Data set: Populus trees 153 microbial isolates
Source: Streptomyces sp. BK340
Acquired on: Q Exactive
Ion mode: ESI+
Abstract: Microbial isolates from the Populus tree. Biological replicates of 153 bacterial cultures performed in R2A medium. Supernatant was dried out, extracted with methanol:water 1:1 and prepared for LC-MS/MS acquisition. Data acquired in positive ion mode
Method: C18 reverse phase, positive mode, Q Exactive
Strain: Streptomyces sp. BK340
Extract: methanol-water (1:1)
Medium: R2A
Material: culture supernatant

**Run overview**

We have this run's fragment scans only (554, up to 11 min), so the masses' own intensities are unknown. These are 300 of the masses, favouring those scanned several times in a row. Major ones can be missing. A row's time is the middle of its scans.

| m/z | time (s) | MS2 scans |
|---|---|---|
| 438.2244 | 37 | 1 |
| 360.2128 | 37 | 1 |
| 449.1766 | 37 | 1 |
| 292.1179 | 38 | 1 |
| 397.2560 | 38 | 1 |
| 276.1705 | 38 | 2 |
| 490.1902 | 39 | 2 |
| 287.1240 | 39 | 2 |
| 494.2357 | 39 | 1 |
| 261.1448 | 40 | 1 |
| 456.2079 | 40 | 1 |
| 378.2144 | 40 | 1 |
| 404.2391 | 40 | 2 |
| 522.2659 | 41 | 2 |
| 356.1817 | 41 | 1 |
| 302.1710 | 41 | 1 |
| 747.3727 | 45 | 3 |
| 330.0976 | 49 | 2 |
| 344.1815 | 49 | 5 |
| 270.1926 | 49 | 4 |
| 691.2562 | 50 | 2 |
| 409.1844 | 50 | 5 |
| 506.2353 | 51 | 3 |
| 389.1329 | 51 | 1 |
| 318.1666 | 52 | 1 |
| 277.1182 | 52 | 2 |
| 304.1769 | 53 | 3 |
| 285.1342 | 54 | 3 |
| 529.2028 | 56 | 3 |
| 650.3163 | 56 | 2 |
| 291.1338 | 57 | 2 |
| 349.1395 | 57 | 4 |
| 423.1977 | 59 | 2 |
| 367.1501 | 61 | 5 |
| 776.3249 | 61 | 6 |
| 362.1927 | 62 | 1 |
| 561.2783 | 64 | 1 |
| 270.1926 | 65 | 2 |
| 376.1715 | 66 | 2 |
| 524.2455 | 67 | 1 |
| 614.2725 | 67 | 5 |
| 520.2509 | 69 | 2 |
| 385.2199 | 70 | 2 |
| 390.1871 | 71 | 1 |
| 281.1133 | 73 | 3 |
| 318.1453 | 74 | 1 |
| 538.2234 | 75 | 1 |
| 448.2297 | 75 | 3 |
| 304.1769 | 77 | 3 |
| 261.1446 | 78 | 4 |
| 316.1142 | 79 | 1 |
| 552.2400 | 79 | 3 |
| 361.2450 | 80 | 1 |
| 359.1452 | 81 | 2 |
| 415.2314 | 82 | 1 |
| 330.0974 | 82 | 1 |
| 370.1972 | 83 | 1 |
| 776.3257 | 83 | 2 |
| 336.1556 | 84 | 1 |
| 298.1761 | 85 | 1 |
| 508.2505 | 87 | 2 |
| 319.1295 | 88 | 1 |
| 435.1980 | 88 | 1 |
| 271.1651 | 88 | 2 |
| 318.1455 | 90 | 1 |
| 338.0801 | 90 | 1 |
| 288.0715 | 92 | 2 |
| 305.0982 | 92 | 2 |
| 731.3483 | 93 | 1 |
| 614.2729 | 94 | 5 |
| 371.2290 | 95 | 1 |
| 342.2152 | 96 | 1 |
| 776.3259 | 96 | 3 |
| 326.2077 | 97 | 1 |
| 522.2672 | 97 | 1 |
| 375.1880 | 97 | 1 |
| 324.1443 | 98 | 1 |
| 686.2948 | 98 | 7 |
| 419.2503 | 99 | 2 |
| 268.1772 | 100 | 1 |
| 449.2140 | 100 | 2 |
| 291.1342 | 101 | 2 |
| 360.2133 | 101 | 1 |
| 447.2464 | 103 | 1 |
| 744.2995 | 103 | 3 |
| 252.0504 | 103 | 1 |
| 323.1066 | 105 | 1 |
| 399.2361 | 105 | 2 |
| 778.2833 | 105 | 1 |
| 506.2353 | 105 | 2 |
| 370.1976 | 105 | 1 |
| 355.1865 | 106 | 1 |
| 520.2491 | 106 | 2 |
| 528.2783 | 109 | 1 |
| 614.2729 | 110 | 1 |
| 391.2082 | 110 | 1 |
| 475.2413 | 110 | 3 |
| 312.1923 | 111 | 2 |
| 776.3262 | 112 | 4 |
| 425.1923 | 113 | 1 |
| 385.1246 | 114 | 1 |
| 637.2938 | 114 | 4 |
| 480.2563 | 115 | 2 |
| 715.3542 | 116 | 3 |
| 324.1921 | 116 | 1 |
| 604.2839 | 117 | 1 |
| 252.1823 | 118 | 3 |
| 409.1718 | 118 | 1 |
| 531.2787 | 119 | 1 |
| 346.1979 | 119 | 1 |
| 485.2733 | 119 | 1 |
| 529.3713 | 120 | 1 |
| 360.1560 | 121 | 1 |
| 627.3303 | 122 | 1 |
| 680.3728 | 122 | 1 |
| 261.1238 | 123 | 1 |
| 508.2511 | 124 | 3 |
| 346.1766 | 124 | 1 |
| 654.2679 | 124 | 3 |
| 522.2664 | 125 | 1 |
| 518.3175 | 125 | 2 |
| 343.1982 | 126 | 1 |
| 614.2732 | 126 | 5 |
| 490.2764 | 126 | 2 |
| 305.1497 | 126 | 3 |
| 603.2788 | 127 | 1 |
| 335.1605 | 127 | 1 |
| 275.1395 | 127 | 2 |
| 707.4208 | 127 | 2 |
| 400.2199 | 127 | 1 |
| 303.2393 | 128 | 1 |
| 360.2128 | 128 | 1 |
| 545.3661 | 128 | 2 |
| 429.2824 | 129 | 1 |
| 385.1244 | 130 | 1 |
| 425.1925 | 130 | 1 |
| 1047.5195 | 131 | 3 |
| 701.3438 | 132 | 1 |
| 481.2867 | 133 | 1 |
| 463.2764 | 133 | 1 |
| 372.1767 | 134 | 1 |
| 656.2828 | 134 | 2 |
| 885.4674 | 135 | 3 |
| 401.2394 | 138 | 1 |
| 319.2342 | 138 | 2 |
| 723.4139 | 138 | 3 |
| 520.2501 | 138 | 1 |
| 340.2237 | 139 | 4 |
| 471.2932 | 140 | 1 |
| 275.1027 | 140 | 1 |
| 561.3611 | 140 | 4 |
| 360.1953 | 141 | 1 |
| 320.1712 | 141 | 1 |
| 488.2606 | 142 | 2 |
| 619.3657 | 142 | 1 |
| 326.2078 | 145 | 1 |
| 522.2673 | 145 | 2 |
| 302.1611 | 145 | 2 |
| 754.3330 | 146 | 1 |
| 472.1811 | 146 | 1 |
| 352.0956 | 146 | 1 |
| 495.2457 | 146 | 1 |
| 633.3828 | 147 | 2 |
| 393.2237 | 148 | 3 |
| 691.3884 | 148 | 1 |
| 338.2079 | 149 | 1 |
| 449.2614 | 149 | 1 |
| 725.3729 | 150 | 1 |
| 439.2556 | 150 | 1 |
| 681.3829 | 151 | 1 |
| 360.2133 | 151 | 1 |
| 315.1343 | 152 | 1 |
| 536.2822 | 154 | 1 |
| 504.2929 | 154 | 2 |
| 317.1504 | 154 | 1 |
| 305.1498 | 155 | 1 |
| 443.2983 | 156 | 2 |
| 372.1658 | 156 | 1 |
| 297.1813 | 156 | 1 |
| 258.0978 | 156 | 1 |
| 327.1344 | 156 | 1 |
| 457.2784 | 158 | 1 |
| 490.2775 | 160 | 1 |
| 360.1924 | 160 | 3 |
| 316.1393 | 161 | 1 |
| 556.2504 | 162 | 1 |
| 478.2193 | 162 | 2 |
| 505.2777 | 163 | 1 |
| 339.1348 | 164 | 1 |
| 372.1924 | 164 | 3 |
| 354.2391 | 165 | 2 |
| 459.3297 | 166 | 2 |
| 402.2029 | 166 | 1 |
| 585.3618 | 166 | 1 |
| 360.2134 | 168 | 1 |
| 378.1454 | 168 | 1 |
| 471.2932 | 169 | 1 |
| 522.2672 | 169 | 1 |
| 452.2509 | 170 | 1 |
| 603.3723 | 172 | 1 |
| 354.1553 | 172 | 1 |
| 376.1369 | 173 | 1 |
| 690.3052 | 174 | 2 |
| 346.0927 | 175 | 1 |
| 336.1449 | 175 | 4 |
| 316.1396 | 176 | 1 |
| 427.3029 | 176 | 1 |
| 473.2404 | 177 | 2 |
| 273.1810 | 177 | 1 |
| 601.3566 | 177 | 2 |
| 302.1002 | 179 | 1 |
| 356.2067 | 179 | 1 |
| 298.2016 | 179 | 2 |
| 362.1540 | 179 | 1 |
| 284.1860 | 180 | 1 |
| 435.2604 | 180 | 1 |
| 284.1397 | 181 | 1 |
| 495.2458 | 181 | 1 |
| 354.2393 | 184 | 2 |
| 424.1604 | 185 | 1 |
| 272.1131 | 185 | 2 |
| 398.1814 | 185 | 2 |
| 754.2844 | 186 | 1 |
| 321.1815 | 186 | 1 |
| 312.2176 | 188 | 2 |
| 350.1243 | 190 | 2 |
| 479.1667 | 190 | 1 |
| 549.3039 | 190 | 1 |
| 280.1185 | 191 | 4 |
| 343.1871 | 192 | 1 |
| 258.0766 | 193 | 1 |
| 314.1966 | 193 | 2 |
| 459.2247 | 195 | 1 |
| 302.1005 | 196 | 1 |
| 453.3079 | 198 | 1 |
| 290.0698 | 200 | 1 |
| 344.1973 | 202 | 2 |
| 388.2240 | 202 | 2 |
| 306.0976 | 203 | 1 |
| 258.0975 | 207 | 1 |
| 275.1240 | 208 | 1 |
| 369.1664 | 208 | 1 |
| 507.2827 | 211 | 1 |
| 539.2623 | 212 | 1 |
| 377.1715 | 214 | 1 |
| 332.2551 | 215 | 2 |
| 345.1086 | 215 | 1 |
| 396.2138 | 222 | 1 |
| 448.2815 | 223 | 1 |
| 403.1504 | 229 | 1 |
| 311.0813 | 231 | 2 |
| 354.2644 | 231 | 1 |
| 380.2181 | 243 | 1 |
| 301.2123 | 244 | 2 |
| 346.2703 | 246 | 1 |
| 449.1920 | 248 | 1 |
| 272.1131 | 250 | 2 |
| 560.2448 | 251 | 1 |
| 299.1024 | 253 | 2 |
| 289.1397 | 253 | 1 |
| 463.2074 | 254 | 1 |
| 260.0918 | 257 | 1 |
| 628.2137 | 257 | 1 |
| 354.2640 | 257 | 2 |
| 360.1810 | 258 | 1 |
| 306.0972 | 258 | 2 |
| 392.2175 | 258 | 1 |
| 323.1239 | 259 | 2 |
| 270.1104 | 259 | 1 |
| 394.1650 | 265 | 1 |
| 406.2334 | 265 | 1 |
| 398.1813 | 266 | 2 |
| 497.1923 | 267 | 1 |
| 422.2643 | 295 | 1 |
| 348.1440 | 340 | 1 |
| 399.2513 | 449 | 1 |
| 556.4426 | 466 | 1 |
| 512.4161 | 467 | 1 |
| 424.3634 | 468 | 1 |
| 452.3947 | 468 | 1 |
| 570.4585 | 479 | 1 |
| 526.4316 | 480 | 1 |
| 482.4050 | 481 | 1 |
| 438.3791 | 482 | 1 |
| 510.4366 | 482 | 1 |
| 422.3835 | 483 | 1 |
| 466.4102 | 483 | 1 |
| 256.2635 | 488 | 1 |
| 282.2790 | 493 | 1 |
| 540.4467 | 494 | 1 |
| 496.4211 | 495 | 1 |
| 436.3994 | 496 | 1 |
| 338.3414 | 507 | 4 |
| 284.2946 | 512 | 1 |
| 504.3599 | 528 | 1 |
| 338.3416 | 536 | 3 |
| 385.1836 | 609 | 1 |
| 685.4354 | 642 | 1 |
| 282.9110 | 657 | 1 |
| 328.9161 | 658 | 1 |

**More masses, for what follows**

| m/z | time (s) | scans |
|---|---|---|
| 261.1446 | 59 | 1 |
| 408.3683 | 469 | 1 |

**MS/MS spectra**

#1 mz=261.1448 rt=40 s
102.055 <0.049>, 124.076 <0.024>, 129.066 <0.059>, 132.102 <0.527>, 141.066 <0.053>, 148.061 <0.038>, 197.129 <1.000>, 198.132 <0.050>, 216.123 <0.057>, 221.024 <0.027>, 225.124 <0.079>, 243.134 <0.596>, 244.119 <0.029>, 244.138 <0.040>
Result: [M+H]+ of C11H20N2O5; a weak lead is Glu-Leu, CC(C)CC(NC(=O)C(N)CCC(=O)O)C(=O)O or something close to it. Likely class: Carboxylic acids and derivatives.
Possible structures for C11H20N2O5 [M+H]+ (probability): Glu-Leu, CC(C)CC(NC(=O)C(N)CCC(=O)O)C(=O)O: 0.34; glutamylisoleucine, CCC(C)C(NC(=O)C(N)CCC(=O)O)C(=O)O: 0.05; other: 0.61
Annotated peaks: 243.134 C11H19N2O4+; 225.124 C11H17N2O3+; 216.123 C10H18NO4+; 197.129 C10H17N2O2+; 141.066 C6H9N2O2+; 132.102 C6H14NO2+; 129.066 C5H9N2O2+; 102.055 C4H8NO2+

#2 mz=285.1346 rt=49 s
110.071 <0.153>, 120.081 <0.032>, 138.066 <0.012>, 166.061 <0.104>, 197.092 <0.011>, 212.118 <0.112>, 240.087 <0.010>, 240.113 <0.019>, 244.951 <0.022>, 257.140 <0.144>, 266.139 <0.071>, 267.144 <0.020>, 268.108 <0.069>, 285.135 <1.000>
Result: [M+H]+ of C15H16N4O2; a weak lead is CYCLO(-HIS-PHE), O=C1NC(Cc2cnc[nH]2)C(=O)NC1Cc1ccccc1 or something close to it. Likely class: Carboxylic acids and derivatives.
Annotated peaks: 285.135 C15H17N4O2+ (precursor); 268.108 C15H14N3O2+; 257.140 C14H17N4O+; 240.113 C14H14N3O+; 212.118 C13H14N3+; 166.061 C7H8N3O2+; 138.066 C6H8N3O+; 120.081 C8H10N+; 110.071 C5H8N3+

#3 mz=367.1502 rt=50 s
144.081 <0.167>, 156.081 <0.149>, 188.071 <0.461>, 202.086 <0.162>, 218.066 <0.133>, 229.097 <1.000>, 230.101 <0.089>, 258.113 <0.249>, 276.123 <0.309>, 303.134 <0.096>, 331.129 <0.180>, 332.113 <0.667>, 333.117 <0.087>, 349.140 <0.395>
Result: Likely 1-beta-D-Glucopyranosyl-L-tryptophan, NC(Cc1cn(C2OC(CO)C(O)C(O)C2O)c2ccccc12)C(=O)O or a close isomer (C17H22N2O7, [M+H]+).
Annotated peaks: 349.140 C17H21N2O6+; 332.113 C17H18NO6+; 331.129 C17H19N2O5+; 303.134 C16H19N2O4+; 276.123 C15H18NO4+; 258.113 C15H16NO3+; 229.097 C13H13N2O2+; 218.066 C8H12NO6+; 202.086 C12H12NO2+; 188.071 C11H10NO2+; 156.081 C11H10N+; 144.081 C10H10N+

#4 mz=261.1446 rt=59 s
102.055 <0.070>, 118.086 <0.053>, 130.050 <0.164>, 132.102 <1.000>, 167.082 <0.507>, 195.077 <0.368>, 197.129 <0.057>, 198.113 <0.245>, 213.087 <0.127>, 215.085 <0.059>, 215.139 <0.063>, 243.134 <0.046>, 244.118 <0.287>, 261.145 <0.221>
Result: Likely gamma-Glutamylleucine, CC(C)CC(NC(=O)CCC(N)C(=O)O)C(=O)O or a close isomer (C11H20N2O5, [M+H]+). Likely class: Carboxylic acids and derivatives.
Possible structures for C11H20N2O5 [M+H]+ (probability): gamma-Glutamylleucine, CC(C)CC(NC(=O)CCC(N)C(=O)O)C(=O)O: 0.27; gamma-Glu-Ile, CCC(C)C(NC(=O)CCC(N)C(=O)O)C(=O)O: 0.09; other: 0.64
Annotated peaks: 261.145 C11H21N2O5+ (precursor); 244.118 C11H18NO5+; 243.134 C11H19N2O4+; 215.139 C10H19N2O3+; 213.087 C9H13N2O4+; 198.113 C10H16NO3+; 197.129 C10H17N2O2+; 195.077 C9H11N2O3+; 167.082 C8H11N2O2+; 132.102 C6H14NO2+; 130.050 C5H8NO3+; 118.086 C5H12NO2+; 102.055 C4H8NO2+

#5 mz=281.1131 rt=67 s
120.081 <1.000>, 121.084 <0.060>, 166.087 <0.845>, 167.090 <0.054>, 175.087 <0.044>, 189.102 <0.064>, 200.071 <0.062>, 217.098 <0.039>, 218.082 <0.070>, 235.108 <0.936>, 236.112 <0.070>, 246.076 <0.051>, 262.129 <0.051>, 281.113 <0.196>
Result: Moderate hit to Asp-Phe, C(Cc1ccccc1)(NC(=O)C(N)CC(=O)O)C(=O)O; C13H16N2O5 as [M+H]+. The formula is firmer than the structure. (Organic acids and derivatives > Carboxylic acids and derivatives).
Annotated peaks: 281.113 C13H17N2O5+ (precursor); 246.076 C13H12NO4+; 235.108 C12H15N2O3+; 218.082 C12H12NO3+; 217.098 C12H13N2O2+; 200.071 C12H10NO2+; 189.102 C11H13N2O+; 175.087 C10H11N2O+; 166.087 C9H12NO2+; 120.081 C8H10N+

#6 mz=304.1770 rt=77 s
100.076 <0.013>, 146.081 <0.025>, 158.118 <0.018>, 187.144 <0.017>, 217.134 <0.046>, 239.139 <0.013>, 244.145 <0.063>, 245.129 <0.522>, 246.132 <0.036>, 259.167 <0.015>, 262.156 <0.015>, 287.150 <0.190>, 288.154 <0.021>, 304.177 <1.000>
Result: [M+H]+ of C15H21N5O2; a weak lead is N=C(N)NCCCC1NC(=O)C(Cc2ccccc2)NC1=O or something close to it. Likely class: Carboxylic acids and derivatives.
Annotated peaks: 304.177 C15H22N5O2+ (precursor); 287.150 C15H19N4O2+; 245.129 C14H17N2O2+; 244.145 C14H18N3O+; 217.134 C13H17N2O+

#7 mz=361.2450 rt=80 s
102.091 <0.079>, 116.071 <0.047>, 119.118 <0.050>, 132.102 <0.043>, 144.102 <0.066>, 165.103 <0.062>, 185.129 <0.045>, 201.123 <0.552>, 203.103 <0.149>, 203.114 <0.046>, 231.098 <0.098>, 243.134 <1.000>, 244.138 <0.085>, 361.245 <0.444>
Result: [M+H]+ of C16H32N4O5; best candidate, uncertain: CC(=O)N(O)CCCCCNC(=O)CCC(=O)N(O)CCCCCN. Likely class: Fatty Acyls.
Possible structures for C16H32N4O5 [M+H]+ (probability): CC(=O)N(O)CCCCCNC(=O)CCC(=O)N(O)CCCCCN: 0.61; other: 0.39
Annotated peaks: 361.245 C16H33N4O5+ (precursor); 243.134 C11H19N2O4+; 231.098 C9H15N2O5+; 203.114 C7H15N4O3+; 203.103 C8H15N2O4+; 201.123 C9H17N2O3+; 185.129 C9H17N2O2+; 165.103 C9H13N2O+; 144.102 C7H14NO2+; 132.102 C6H14NO2+; 119.118 C5H15N2O+; 116.071 C5H10NO2+; 102.091 C5H12NO+

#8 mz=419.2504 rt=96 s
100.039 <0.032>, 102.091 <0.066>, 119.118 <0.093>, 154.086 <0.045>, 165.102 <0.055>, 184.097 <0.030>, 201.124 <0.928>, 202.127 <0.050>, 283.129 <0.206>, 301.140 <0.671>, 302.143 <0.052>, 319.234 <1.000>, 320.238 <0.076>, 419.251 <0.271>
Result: [M+H]+ of C18H34N4O7; best candidate, uncertain: bisucaberin B, NCCCCCN(O)C(=O)CCC(=O)NCCCCCN(O)C(=O)CCC(=O)O.
Possible structures for C18H34N4O7 [M+H]+ (probability): bisucaberin B, NCCCCCN(O)C(=O)CCC(=O)NCCCCCN(O)C(=O)CCC(=O)O: 0.60; other: 0.40
Annotated peaks: 419.251 C18H35N4O7+ (precursor); 319.234 C14H31N4O4+; 301.140 C13H21N2O6+; 201.124 C9H17N2O3+; 165.102 C9H13N2O+; 154.086 C8H12NO2+; 119.118 C5H15N2O+; 102.091 C5H12NO+

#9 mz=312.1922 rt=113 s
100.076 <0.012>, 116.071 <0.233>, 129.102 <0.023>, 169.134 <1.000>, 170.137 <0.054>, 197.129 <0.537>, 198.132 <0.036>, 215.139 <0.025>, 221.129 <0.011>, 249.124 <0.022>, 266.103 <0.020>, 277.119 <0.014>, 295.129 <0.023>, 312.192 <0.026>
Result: [M+H]+ of C15H25N3O4; a weak lead is Pro-Val-Pro, CC(C)C(NC(=O)C1CCCN1)C(=O)N1CCCC1C(=O)O or something close to it. Likely class: Carboxylic acids and derivatives.
Possible structures for C15H25N3O4 [M+H]+ (probability): Pro-Val-Pro, CC(C)C(NC(=O)C1CCCN1)C(=O)N1CCCC1C(=O)O: 0.30; Val-pro-pro, CC(C)C(N)C(=O)N1CCCC1C(=O)N1CCCC1C(=O)O: 0.11; other: 0.59
Annotated peaks: 312.192 C15H26N3O4+ (precursor); 197.129 C10H17N2O2+; 169.134 C9H17N2O+; 116.071 C5H10NO2+

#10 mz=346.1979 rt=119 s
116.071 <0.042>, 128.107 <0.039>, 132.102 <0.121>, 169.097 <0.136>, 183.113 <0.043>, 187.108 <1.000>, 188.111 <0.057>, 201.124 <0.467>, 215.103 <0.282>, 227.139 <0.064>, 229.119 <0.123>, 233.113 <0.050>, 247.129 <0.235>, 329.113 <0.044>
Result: [M+H]+ of C15H27N3O6; a weak lead is Ile-Asp-Val, CCC(C)C(N)C(=O)NC(CC(=O)O)C(=O)NC(C(=O)O)C(C)C or something close to it. Likely class: Polypeptides.
Annotated peaks: 247.129 C10H19N2O5+; 233.113 C9H17N2O5+; 229.119 C10H17N2O4+; 227.139 C11H19N2O3+; 215.103 C9H15N2O4+; 201.124 C9H17N2O3+; 187.108 C8H15N2O3+; 183.113 C9H15N2O2+; 169.097 C8H13N2O2+; 132.102 C6H14NO2+; 116.071 C5H10NO2+

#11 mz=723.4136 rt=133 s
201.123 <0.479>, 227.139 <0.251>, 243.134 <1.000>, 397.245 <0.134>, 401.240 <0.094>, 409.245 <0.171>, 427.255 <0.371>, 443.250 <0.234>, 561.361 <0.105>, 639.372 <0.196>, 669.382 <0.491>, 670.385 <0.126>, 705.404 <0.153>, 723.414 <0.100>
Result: [M+H]+ of C31H58N6O13; a weak lead is CC(=O)N(O)CCCCCNC(=O)CCC(=O)N(O)CCCCCNC(=O)CCC(=O)N(O)CCCCCNCC1(O)OC(CO)C(O)C1O or something close to it.
Possible structures for C31H58N6O13 [M+H]+ (probability): CC(=O)N(O)CCCCCNC(=O)CCC(=O)N(O)CCCCCNC(=O)CCC(=O)N(O)CCCCCNCC1(O)OC(CO)C(O)C1O: 0.39; other: 0.61
Annotated peaks: 723.414 C31H59N6O13+ (precursor); 705.404 C31H57N6O12+; 669.382 C31H53N6O10+; 561.361 C25H49N6O8+; 243.134 C11H19N2O4+; 227.139 C11H19N2O3+; 201.123 C9H17N2O3+

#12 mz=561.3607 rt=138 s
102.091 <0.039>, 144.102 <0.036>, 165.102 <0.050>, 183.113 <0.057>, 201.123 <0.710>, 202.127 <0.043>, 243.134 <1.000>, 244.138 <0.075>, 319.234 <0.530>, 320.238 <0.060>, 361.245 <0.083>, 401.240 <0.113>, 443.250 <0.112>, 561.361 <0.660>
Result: Level 2: deferoxamine | C25H48N6O8 | [M+H]+ | CC(=O)N(O)CCCCCNC(=O)CCC(=O)N(O)CCCCCNC(=O)CCC(=O)N(O)CCCCCN. Compound class: Organic acids and derivatives / Carboxylic acids and derivatives.
Annotated peaks: 561.361 C25H49N6O8+ (precursor); 443.250 C20H35N4O7+; 401.240 C18H33N4O6+; 361.245 C16H33N4O5+; 319.234 C14H31N4O4+ (piece *N(O)CCCCCNC(=O)CCC(=O)N(O)CCCCCN); 243.134 C11H19N2O4+ (piece *C(=O)CCC(=O)NCCCCCN(O)C(C)=O); 201.123 C9H17N2O3+; 183.113 C9H15N2O2+; 165.102 C9H13N2O+; 144.102 C7H14NO2+ (piece *CCCCCN(O)C(C)=O); 102.091 C5H12NO+

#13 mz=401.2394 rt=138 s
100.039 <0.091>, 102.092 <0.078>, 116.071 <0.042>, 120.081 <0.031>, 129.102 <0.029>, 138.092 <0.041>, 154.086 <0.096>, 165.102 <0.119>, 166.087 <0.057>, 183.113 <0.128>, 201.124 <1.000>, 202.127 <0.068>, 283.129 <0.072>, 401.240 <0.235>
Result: Level 3: C18H32N4O6 | [M+H]+ | Bisucaberin or isomer | O=C1CCC(=O)N(O)CCCCCNC(=O)CCC(=O)N(O)CCCCCN1. Compound class: Phenylpropanoids and polyketides > Macrolactams.
Annotated peaks: 401.240 C18H33N4O6+ (precursor); 283.129 C13H19N2O5+; 201.124 C9H17N2O3+; 183.113 C9H15N2O2+; 166.087 C9H12NO2+; 165.102 C9H13N2O+; 154.086 C8H12NO2+; 138.092 C8H12NO+; 100.039 C4H6NO2+

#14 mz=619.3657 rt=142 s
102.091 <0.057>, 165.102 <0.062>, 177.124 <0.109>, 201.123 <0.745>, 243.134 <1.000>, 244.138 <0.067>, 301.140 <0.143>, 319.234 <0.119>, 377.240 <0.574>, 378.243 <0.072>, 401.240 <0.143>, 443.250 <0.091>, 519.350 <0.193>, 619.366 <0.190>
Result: [M+H]+ of C27H50N6O10; a weak lead is CC(=O)N(O)CCCCCNC(=O)CCC(=O)N(O)CCCCCN(O)C(=O)CCC(=O)NCCCCCN(O)C(C)=O or something close to it. Likely class: Fatty Acyls.
Annotated peaks: 619.366 C27H51N6O10+ (precursor); 519.350 C23H47N6O7+; 443.250 C20H35N4O7+; 377.240 C16H33N4O6+; 319.234 C14H31N4O4+; 301.140 C13H21N2O6+; 243.134 C11H19N2O4+; 201.123 C9H17N2O3+; 177.124 C7H17N2O3+; 165.102 C9H13N2O+; 102.091 C5H12NO+

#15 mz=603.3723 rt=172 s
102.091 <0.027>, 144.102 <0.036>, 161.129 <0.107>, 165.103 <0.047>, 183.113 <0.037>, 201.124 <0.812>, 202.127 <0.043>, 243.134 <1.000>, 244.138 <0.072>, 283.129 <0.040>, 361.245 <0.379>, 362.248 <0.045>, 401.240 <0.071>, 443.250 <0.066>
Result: Likely CC(=O)NCCCCCN(O)C(=O)CCC(=O)NCCCCCN(O)C(=O)CCC(=O)NCCCCCN(O)C(C)=O or a close isomer (C27H50N6O9, [M+H]+). Likely class: Fatty Acyls.
Possible structures for C27H50N6O9 [M+H]+ (probability): CC(=O)NCCCCCN(O)C(=O)CCC(=O)NCCCCCN(O)C(=O)CCC(=O)NCCCCCN(O)C(C)=O: 0.19; other: 0.81
Annotated peaks: 443.250 C20H35N4O7+; 401.240 C18H33N4O6+; 361.245 C16H33N4O5+; 243.134 C11H19N2O4+; 201.124 C9H17N2O3+; 165.103 C9H13N2O+; 161.129 C7H17N2O2+

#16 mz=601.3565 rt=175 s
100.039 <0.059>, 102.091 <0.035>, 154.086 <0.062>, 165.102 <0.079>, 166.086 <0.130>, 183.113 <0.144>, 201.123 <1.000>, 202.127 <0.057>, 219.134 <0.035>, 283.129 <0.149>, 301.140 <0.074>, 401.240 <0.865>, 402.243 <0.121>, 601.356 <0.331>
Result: C27H48N6O9, seen as [M+H]+. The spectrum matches deferrioxamine E, O=C1CCC(=O)N(O)CCCCCNC(=O)CCC(=O)N(O)CCCCCNC(=O)CCC(=O)N(O)CCCCCN1 (MSI level 2). Class: Phenylpropanoids and polyketides > Macrolactams.
Annotated peaks: 601.356 C27H49N6O9+ (precursor); 401.240 C18H33N4O6+; 301.140 C13H21N2O6+; 283.129 C13H19N2O5+; 219.134 C9H19N2O4+; 201.123 C9H17N2O3+; 183.113 C9H15N2O2+; 166.086 C9H12NO2+; 165.102 C9H13N2O+; 154.086 C8H12NO2+; 102.091 C5H12NO+; 100.039 C4H6NO2+

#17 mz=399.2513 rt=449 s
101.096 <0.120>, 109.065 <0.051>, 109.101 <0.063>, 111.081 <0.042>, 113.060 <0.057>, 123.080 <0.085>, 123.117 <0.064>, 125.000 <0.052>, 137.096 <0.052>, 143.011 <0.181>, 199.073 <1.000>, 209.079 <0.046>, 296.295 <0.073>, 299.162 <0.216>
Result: C18H39O7P, [M+H]+: Tri(butoxyethyl)phosphate or an isomer (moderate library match). CCCCOCCOP(=O)(OCCOCCCC)OCCOCCCC. Compound class: Organic phosphoric acids and derivatives.
Annotated peaks: 299.162 C12H28O6P+; 199.073 C6H16O5P+; 143.011 C2H8O5P+; 125.000 C2H6O4P+

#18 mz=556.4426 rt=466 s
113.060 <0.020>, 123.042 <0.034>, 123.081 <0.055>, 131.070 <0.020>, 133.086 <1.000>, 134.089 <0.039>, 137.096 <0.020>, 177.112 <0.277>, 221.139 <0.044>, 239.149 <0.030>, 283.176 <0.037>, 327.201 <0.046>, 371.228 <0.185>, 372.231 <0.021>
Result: [M+NH4]+ of C28H58O9; a weak lead is Octaethylene glycol monododecyl ether, CCCCCCCCCCCCOCCOCCOCCOCCOCCOCCOCCOCCO or something close to it. Likely class: Organooxygen compounds.
Annotated peaks: 371.228 C16H35O9+; 327.201 C14H31O8+; 221.139 C10H21O5+; 177.112 C8H17O4+; 133.086 C6H13O3+; 123.081 C8H11O+

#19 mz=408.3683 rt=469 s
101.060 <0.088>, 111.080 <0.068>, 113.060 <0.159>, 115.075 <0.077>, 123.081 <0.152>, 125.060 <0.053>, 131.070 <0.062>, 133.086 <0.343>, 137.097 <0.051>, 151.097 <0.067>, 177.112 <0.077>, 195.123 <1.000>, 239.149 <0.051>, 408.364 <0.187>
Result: [M+NH4]+ of C22H46O5; a weak lead is 2-[2-[2-(2-tetradecoxyethoxy)ethoxy]ethoxy]ethanol, CCCCCCCCCCCCCCOCCOCCOCCOCCO or something close to it.
Annotated peaks: 195.123 C8H19O5+; 151.097 C6H15O4+; 137.097 C9H13O+; 131.070 C6H11O3+; 125.060 C7H9O2+; 123.081 C8H11O+; 115.075 C6H11O2+; 113.060 C6H9O2+; 111.080 C7H11O+; 101.060 C5H9O2+

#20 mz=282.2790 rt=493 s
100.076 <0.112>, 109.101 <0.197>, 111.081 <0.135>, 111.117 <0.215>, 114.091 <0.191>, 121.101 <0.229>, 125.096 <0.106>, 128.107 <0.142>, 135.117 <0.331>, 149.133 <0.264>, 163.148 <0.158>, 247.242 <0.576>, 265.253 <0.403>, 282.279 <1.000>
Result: A weak lead: FA 18:1 amide, C18H35NO, [M+H]+.
Annotated peaks: 282.279 C18H36NO+ (precursor); 265.253 C18H33O+; 247.242 C18H31+; 149.133 C11H17+; 135.117 C10H15+; 128.107 C7H14NO+; 125.096 C8H13O+; 121.101 C9H13+; 114.091 C6H12NO+; 111.117 C8H15+; 111.081 C7H11O+; 109.101 C8H13+; 100.076 C5H10NO+

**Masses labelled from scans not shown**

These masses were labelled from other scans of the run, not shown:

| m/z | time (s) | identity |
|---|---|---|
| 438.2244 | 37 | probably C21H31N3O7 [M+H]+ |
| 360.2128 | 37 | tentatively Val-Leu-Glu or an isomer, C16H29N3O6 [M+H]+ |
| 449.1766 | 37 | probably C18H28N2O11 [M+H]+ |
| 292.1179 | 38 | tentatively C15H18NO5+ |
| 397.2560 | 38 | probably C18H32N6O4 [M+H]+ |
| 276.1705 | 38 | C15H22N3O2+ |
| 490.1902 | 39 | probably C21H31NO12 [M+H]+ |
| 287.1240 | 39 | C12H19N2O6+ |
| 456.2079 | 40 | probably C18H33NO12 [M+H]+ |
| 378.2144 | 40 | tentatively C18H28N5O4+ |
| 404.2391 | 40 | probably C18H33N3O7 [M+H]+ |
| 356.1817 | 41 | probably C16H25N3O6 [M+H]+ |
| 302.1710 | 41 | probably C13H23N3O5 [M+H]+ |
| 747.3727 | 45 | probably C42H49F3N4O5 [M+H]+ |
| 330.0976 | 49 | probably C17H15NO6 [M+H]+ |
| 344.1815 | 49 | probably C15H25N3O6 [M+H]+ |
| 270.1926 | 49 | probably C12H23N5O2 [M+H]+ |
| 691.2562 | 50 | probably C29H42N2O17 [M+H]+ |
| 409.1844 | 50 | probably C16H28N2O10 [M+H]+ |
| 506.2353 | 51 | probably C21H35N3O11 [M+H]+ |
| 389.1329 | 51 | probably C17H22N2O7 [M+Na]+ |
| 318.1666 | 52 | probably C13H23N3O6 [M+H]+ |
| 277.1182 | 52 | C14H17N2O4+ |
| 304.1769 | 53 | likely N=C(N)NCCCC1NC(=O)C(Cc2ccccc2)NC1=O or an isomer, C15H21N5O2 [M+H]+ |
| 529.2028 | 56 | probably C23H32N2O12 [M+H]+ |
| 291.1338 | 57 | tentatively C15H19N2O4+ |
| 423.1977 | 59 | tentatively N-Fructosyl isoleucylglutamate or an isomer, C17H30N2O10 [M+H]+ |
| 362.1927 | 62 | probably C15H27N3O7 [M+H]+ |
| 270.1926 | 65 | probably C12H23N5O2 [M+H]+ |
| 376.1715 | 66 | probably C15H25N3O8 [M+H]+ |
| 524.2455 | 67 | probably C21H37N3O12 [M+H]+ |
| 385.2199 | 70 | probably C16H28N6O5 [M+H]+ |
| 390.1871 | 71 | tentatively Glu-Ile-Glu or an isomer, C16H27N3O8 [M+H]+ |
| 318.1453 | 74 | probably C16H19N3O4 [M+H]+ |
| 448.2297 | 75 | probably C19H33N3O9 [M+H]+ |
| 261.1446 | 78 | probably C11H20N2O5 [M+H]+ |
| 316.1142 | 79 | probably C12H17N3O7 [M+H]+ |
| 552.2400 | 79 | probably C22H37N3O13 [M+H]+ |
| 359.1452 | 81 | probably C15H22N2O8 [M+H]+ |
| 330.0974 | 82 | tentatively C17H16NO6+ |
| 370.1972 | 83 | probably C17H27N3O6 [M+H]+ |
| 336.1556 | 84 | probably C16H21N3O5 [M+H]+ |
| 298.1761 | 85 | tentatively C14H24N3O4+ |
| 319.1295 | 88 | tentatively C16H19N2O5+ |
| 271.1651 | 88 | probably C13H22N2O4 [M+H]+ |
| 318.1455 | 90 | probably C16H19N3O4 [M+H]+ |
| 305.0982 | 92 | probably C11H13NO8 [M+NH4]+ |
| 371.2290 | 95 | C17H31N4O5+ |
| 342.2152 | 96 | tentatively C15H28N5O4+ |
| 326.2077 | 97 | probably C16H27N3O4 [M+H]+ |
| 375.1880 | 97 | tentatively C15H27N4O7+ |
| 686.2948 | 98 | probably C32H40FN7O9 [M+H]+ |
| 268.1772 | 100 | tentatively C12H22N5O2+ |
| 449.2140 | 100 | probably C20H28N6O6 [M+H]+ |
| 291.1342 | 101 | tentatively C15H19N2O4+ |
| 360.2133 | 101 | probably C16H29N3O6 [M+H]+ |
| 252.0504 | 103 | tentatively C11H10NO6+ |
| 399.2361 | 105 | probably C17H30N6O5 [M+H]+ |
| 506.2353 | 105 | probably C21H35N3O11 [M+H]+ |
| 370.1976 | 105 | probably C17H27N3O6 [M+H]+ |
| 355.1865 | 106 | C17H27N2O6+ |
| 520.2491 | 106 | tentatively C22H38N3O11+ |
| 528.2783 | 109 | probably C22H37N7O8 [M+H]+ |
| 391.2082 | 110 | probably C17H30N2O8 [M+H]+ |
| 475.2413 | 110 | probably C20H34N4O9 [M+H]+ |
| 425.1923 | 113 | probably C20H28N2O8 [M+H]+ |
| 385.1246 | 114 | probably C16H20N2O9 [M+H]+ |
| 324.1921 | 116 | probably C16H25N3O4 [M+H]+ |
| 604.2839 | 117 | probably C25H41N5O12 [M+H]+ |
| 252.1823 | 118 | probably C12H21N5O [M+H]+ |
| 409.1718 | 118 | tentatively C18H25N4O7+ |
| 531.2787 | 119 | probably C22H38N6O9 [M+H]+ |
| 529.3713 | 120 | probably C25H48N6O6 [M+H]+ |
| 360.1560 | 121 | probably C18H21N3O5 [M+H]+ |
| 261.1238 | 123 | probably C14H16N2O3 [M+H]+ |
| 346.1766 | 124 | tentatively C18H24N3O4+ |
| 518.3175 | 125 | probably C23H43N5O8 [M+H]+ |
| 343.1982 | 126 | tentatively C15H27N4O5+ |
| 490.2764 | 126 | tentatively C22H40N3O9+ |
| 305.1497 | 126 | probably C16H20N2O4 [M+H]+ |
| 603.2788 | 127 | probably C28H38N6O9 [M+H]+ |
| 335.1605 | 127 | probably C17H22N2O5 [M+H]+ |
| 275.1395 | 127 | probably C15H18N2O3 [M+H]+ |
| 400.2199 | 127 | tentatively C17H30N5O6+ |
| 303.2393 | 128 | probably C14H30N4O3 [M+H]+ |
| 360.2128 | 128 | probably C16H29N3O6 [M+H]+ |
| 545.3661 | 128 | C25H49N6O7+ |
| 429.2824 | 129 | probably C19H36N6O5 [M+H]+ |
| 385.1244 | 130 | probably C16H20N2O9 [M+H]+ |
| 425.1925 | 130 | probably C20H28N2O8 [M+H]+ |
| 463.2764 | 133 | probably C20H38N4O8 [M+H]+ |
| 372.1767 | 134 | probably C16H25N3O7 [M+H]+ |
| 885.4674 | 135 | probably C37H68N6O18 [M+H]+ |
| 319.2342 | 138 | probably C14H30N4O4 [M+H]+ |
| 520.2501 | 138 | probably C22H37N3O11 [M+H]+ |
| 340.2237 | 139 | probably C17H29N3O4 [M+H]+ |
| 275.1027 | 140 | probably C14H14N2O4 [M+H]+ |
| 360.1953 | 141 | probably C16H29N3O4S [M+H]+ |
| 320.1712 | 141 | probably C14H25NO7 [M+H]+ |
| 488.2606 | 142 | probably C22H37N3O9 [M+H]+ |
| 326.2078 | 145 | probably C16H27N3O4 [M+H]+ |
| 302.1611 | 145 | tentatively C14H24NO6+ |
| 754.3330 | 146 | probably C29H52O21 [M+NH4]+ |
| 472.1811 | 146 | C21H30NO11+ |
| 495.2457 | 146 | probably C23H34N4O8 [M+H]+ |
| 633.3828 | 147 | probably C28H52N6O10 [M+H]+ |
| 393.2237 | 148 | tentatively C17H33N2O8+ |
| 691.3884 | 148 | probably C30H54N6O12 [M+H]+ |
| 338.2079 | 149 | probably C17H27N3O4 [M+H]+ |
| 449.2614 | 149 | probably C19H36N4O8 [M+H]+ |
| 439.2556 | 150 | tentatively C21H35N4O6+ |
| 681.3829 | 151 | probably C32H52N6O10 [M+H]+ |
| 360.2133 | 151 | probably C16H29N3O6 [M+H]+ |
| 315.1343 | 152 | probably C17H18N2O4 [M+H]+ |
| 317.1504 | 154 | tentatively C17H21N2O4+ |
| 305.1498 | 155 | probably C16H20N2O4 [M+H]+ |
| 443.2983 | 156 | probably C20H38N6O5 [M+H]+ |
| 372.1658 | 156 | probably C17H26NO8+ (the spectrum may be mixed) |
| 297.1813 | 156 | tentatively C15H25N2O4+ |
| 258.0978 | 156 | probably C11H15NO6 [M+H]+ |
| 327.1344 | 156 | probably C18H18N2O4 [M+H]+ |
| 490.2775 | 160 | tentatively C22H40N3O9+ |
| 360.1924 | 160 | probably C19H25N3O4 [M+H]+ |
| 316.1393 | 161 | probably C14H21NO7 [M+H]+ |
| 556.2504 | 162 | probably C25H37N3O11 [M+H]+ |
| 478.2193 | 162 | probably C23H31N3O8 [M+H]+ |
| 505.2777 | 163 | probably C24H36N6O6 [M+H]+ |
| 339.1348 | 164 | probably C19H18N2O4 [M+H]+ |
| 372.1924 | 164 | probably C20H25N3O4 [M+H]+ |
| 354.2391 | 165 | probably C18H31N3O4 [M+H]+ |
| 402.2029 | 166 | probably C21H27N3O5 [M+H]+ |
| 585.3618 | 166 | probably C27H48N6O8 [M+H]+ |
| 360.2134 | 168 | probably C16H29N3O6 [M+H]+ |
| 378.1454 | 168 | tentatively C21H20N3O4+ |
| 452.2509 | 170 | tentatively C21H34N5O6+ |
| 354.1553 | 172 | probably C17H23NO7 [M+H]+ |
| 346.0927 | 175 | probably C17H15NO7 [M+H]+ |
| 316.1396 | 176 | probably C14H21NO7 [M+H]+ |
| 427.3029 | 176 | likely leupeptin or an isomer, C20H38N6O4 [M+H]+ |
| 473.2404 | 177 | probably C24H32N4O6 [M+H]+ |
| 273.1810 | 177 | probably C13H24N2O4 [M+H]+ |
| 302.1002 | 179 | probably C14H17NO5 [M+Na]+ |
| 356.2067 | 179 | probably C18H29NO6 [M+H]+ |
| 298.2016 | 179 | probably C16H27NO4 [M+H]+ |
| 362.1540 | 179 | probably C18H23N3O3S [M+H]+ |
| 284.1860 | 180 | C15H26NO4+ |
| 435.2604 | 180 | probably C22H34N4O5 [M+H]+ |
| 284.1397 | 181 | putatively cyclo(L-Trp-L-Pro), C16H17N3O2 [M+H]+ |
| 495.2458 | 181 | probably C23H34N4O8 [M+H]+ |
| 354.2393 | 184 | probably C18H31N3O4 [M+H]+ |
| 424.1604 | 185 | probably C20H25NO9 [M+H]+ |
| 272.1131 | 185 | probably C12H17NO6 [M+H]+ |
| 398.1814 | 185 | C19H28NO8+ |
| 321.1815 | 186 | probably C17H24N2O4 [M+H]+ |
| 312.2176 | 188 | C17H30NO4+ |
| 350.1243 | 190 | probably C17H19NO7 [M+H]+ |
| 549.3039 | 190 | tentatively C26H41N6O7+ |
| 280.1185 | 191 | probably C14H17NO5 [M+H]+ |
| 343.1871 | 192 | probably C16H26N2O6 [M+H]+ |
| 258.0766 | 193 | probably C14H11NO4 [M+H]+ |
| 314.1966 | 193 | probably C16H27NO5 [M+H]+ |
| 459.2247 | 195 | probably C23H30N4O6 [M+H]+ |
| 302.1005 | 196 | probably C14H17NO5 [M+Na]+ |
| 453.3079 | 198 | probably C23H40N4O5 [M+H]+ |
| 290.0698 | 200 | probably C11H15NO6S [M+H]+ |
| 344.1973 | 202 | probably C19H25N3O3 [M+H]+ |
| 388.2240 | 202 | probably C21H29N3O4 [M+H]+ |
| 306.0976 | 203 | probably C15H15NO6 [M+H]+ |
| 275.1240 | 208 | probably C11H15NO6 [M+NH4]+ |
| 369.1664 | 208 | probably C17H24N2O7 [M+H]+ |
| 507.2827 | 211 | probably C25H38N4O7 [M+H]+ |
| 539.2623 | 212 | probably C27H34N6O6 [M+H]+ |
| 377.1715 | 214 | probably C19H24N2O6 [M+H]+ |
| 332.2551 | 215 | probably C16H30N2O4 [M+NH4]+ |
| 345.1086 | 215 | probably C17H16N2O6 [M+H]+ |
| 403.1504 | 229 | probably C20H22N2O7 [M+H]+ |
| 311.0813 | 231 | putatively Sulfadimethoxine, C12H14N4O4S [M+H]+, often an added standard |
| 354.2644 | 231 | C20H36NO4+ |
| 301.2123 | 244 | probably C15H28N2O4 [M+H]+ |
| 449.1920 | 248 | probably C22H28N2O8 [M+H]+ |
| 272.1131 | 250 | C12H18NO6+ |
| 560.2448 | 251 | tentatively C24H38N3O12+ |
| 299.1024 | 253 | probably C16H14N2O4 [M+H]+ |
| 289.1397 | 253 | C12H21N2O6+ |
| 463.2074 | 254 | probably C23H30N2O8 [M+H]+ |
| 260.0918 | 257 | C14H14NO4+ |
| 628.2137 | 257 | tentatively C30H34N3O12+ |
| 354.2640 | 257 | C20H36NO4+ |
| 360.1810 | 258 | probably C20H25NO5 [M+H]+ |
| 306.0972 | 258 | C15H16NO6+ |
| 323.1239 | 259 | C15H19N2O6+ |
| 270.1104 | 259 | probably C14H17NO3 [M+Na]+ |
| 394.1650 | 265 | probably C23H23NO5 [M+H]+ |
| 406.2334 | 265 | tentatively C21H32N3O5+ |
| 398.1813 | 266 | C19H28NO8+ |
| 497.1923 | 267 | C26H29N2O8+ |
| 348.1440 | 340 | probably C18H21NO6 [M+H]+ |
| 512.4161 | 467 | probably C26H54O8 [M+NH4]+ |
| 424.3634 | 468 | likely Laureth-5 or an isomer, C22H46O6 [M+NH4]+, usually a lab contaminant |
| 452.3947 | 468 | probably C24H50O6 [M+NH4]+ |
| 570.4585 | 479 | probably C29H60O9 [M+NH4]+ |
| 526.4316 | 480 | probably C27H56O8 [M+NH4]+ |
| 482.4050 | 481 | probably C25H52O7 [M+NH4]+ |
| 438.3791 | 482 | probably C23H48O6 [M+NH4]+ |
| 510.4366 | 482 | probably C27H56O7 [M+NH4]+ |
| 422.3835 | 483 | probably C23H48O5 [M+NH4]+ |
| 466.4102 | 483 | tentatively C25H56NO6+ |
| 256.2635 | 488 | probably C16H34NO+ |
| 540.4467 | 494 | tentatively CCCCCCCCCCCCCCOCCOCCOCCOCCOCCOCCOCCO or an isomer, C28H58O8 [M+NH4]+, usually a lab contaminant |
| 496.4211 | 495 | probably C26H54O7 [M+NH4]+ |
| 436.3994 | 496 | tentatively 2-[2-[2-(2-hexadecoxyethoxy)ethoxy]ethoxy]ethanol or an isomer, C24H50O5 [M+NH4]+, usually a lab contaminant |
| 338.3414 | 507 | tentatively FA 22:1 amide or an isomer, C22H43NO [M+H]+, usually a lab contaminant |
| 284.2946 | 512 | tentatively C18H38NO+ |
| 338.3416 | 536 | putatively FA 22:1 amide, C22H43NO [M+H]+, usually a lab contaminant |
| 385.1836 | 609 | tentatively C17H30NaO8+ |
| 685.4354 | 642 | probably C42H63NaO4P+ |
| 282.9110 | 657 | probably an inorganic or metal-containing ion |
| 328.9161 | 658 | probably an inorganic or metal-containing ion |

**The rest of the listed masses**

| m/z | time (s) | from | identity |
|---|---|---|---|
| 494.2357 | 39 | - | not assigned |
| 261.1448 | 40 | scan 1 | tentatively Glu-Leu or an isomer, C11H20N2O5 [M+H]+ |
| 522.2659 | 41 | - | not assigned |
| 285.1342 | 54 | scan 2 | tentatively CYCLO(-HIS-PHE) or an isomer, C15H16N4O2 [M+H]+ |
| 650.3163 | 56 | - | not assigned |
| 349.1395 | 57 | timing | probably [M+H-H2O]+ of the molecule that gives 367.1501 (likely 1-beta-D-Glucopyranosyl-L-tryptophan or an isomer) |
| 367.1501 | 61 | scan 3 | likely 1-beta-D-Glucopyranosyl-L-tryptophan or an isomer, C17H22N2O7 [M+H]+ |
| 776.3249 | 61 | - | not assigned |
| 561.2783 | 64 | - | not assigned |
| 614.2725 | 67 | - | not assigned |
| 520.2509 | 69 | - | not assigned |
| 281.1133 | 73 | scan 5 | tentatively Asp-Phe or an isomer, C13H16N2O5 [M+H]+ |
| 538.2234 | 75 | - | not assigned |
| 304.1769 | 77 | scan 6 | tentatively N=C(N)NCCCC1NC(=O)C(Cc2ccccc2)NC1=O or an isomer, C15H21N5O2 [M+H]+ |
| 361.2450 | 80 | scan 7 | tentatively CC(=O)N(O)CCCCCNC(=O)CCC(=O)N(O)CCCCCN, C16H32N4O5 [M+H]+ |
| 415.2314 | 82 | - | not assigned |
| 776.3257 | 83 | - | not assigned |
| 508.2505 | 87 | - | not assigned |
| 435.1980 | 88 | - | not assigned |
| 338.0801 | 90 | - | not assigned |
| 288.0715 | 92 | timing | probably [M+H]+ of the molecule that gives 305.0982 (C11H13NO8) |
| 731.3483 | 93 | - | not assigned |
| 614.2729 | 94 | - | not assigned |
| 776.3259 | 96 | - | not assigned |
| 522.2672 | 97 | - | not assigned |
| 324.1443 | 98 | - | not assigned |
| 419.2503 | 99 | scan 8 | tentatively bisucaberin B, C18H34N4O7 [M+H]+ |
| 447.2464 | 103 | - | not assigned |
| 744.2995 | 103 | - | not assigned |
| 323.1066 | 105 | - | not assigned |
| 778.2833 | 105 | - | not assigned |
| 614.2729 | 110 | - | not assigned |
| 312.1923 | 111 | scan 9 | tentatively Pro-Val-Pro or an isomer, C15H25N3O4 [M+H]+ |
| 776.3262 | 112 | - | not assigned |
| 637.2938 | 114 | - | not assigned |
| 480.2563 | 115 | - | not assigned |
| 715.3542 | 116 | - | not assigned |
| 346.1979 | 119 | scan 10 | tentatively Ile-Asp-Val or an isomer, C15H27N3O6 [M+H]+ |
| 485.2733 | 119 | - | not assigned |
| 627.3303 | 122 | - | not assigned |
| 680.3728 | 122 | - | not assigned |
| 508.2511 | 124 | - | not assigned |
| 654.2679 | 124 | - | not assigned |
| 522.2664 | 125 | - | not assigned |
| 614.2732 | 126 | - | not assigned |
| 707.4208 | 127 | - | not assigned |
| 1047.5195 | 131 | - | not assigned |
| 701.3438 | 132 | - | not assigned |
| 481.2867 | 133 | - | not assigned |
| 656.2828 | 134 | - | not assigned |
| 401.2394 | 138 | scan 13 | tentatively Bisucaberin or an isomer, C18H32N4O6 [M+H]+ |
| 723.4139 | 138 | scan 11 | tentatively CC(=O)N(O)CCCCCNC(=O)CCC(=O)N(O)CCCCCNC(=O)CCC(=O)N(O)CCCCCNCC1(O)OC(CO)C(O)C1O or an isomer, C31H58N6O13 [M+H]+ |
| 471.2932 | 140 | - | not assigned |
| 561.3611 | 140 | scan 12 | putatively deferoxamine, C25H48N6O8 [M+H]+ |
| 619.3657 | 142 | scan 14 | tentatively CC(=O)N(O)CCCCCNC(=O)CCC(=O)N(O)CCCCCN(O)C(=O)CCC(=O)NCCCCCN(O)C(C)=O or an isomer, C27H50N6O10 [M+H]+ |
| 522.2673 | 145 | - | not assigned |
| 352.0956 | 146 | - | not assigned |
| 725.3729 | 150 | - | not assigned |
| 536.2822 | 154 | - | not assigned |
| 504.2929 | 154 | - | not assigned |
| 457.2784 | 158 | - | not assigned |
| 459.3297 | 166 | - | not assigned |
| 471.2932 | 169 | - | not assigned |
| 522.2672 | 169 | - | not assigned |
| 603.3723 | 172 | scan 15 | likely CC(=O)NCCCCCN(O)C(=O)CCC(=O)NCCCCCN(O)C(=O)CCC(=O)NCCCCCN(O)C(C)=O or an isomer, C27H50N6O9 [M+H]+ |
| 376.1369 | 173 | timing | probably [M+Na]+ of the molecule that gives 354.1553 (C17H23NO7) |
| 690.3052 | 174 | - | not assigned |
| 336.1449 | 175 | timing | probably [M+H-H2O]+ of the molecule that gives 354.1553 (C17H23NO7) |
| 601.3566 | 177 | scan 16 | putatively deferrioxamine E, C27H48N6O9 [M+H]+ |
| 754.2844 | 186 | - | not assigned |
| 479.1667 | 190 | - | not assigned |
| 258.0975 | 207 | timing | probably [M+H]+ of the molecule that gives 275.1240 (C11H15NO6) |
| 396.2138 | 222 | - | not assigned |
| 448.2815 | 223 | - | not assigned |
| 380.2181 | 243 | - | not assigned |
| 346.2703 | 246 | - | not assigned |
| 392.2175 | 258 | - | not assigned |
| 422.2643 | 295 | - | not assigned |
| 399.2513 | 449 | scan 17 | tentatively Tri(butoxyethyl)phosphate or an isomer, C18H39O7P [M+H]+, usually a lab contaminant |
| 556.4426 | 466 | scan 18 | tentatively Octaethylene glycol monododecyl ether or an isomer, C28H58O9 [M+NH4]+, usually a lab contaminant |
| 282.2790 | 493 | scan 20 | tentatively FA 18:1 amide, C18H35NO [M+H]+, usually a lab contaminant |
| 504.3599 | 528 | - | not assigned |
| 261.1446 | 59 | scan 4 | likely gamma-Glutamylleucine or an isomer, C11H20N2O5 [M+H]+ |
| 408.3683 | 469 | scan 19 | tentatively 2-[2-[2-(2-tetradecoxyethoxy)ethoxy]ethoxy]ethanol or an isomer, C22H46O5 [M+NH4]+, usually a lab contaminant |

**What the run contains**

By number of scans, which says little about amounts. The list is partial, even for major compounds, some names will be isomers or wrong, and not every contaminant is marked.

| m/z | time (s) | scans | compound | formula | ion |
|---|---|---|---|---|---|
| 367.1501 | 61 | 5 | likely 1-beta-D-Glucopyranosyl-L-tryptophan or an isomer | C17H22N2O7 | [M+H]+ |
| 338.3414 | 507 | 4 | tentatively FA 22:1 amide or an isomer, usually a lab contaminant | C22H43NO | [M+H]+ |
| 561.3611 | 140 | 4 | putatively deferoxamine | C25H48N6O8 | [M+H]+ |
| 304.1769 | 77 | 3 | tentatively N=C(N)NCCCC1NC(=O)C(Cc2ccccc2)NC1=O or an isomer | C15H21N5O2 | [M+H]+ |
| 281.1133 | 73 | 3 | tentatively Asp-Phe or an isomer | C13H16N2O5 | [M+H]+ |
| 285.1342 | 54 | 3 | tentatively CYCLO(-HIS-PHE) or an isomer | C15H16N4O2 | [M+H]+ |
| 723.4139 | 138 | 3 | tentatively CC(=O)N(O)CCCCCNC(=O)CCC(=O)N(O)CCCCCNC(=O)CCC(=O)N(O)CCCCCNCC1(O)OC(CO)C(O)C1O or an isomer | C31H58N6O13 | [M+H]+ |
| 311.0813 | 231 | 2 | putatively Sulfadimethoxine, often an added standard | C12H14N4O4S | [M+H]+ |
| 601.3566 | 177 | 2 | putatively deferrioxamine E | C27H48N6O9 | [M+H]+ |
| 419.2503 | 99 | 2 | tentatively bisucaberin B | C18H34N4O7 | [M+H]+ |
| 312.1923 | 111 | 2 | tentatively Pro-Val-Pro or an isomer | C15H25N3O4 | [M+H]+ |
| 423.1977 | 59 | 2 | tentatively N-Fructosyl isoleucylglutamate or an isomer | C17H30N2O10 | [M+H]+ |
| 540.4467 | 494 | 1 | tentatively CCCCCCCCCCCCCCOCCOCCOCCOCCOCCOCCOCCO or an isomer, usually a lab contaminant | C28H58O8 | [M+NH4]+ |
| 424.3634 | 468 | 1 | likely Laureth-5 or an isomer, usually a lab contaminant | C22H46O6 | [M+NH4]+ |
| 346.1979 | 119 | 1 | tentatively Ile-Asp-Val or an isomer | C15H27N3O6 | [M+H]+ |
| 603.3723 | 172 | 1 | likely CC(=O)NCCCCCN(O)C(=O)CCC(=O)NCCCCCN(O)C(=O)CCC(=O)NCCCCCN(O)C(C)=O or an isomer | C27H50N6O9 | [M+H]+ |
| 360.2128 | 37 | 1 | tentatively Val-Leu-Glu or an isomer | C16H29N3O6 | [M+H]+ |
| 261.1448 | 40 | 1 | tentatively Glu-Leu or an isomer | C11H20N2O5 | [M+H]+ |
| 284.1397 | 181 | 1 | putatively cyclo(L-Trp-L-Pro) | C16H17N3O2 | [M+H]+ |
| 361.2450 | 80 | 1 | tentatively CC(=O)N(O)CCCCCNC(=O)CCC(=O)N(O)CCCCCN | C16H32N4O5 | [M+H]+ |
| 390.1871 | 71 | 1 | tentatively Glu-Ile-Glu or an isomer | C16H27N3O8 | [M+H]+ |
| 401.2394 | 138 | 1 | tentatively Bisucaberin or an isomer | C18H32N4O6 | [M+H]+ |
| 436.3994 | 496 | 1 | tentatively 2-[2-[2-(2-hexadecoxyethoxy)ethoxy]ethoxy]ethanol or an isomer, usually a lab contaminant | C24H50O5 | [M+NH4]+ |
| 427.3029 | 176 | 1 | likely leupeptin or an isomer | C20H38N6O4 | [M+H]+ |
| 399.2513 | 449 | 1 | tentatively Tri(butoxyethyl)phosphate or an isomer, usually a lab contaminant | C18H39O7P | [M+H]+ |
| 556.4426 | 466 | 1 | tentatively Octaethylene glycol monododecyl ether or an isomer, usually a lab contaminant | C28H58O9 | [M+NH4]+ |
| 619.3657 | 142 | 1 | tentatively CC(=O)N(O)CCCCCNC(=O)CCC(=O)N(O)CCCCCN(O)C(=O)CCC(=O)NCCCCCN(O)C(C)=O or an isomer | C27H50N6O10 | [M+H]+ |
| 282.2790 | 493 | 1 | tentatively FA 18:1 amide, usually a lab contaminant | C18H35NO | [M+H]+ |
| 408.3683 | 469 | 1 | tentatively 2-[2-[2-(2-tetradecoxyethoxy)ethoxy]ethoxy]ethanol or an isomer, usually a lab contaminant | C22H46O5 | [M+NH4]+ |
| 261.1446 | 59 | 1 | likely gamma-Glutamylleucine or an isomer | C11H20N2O5 | [M+H]+ |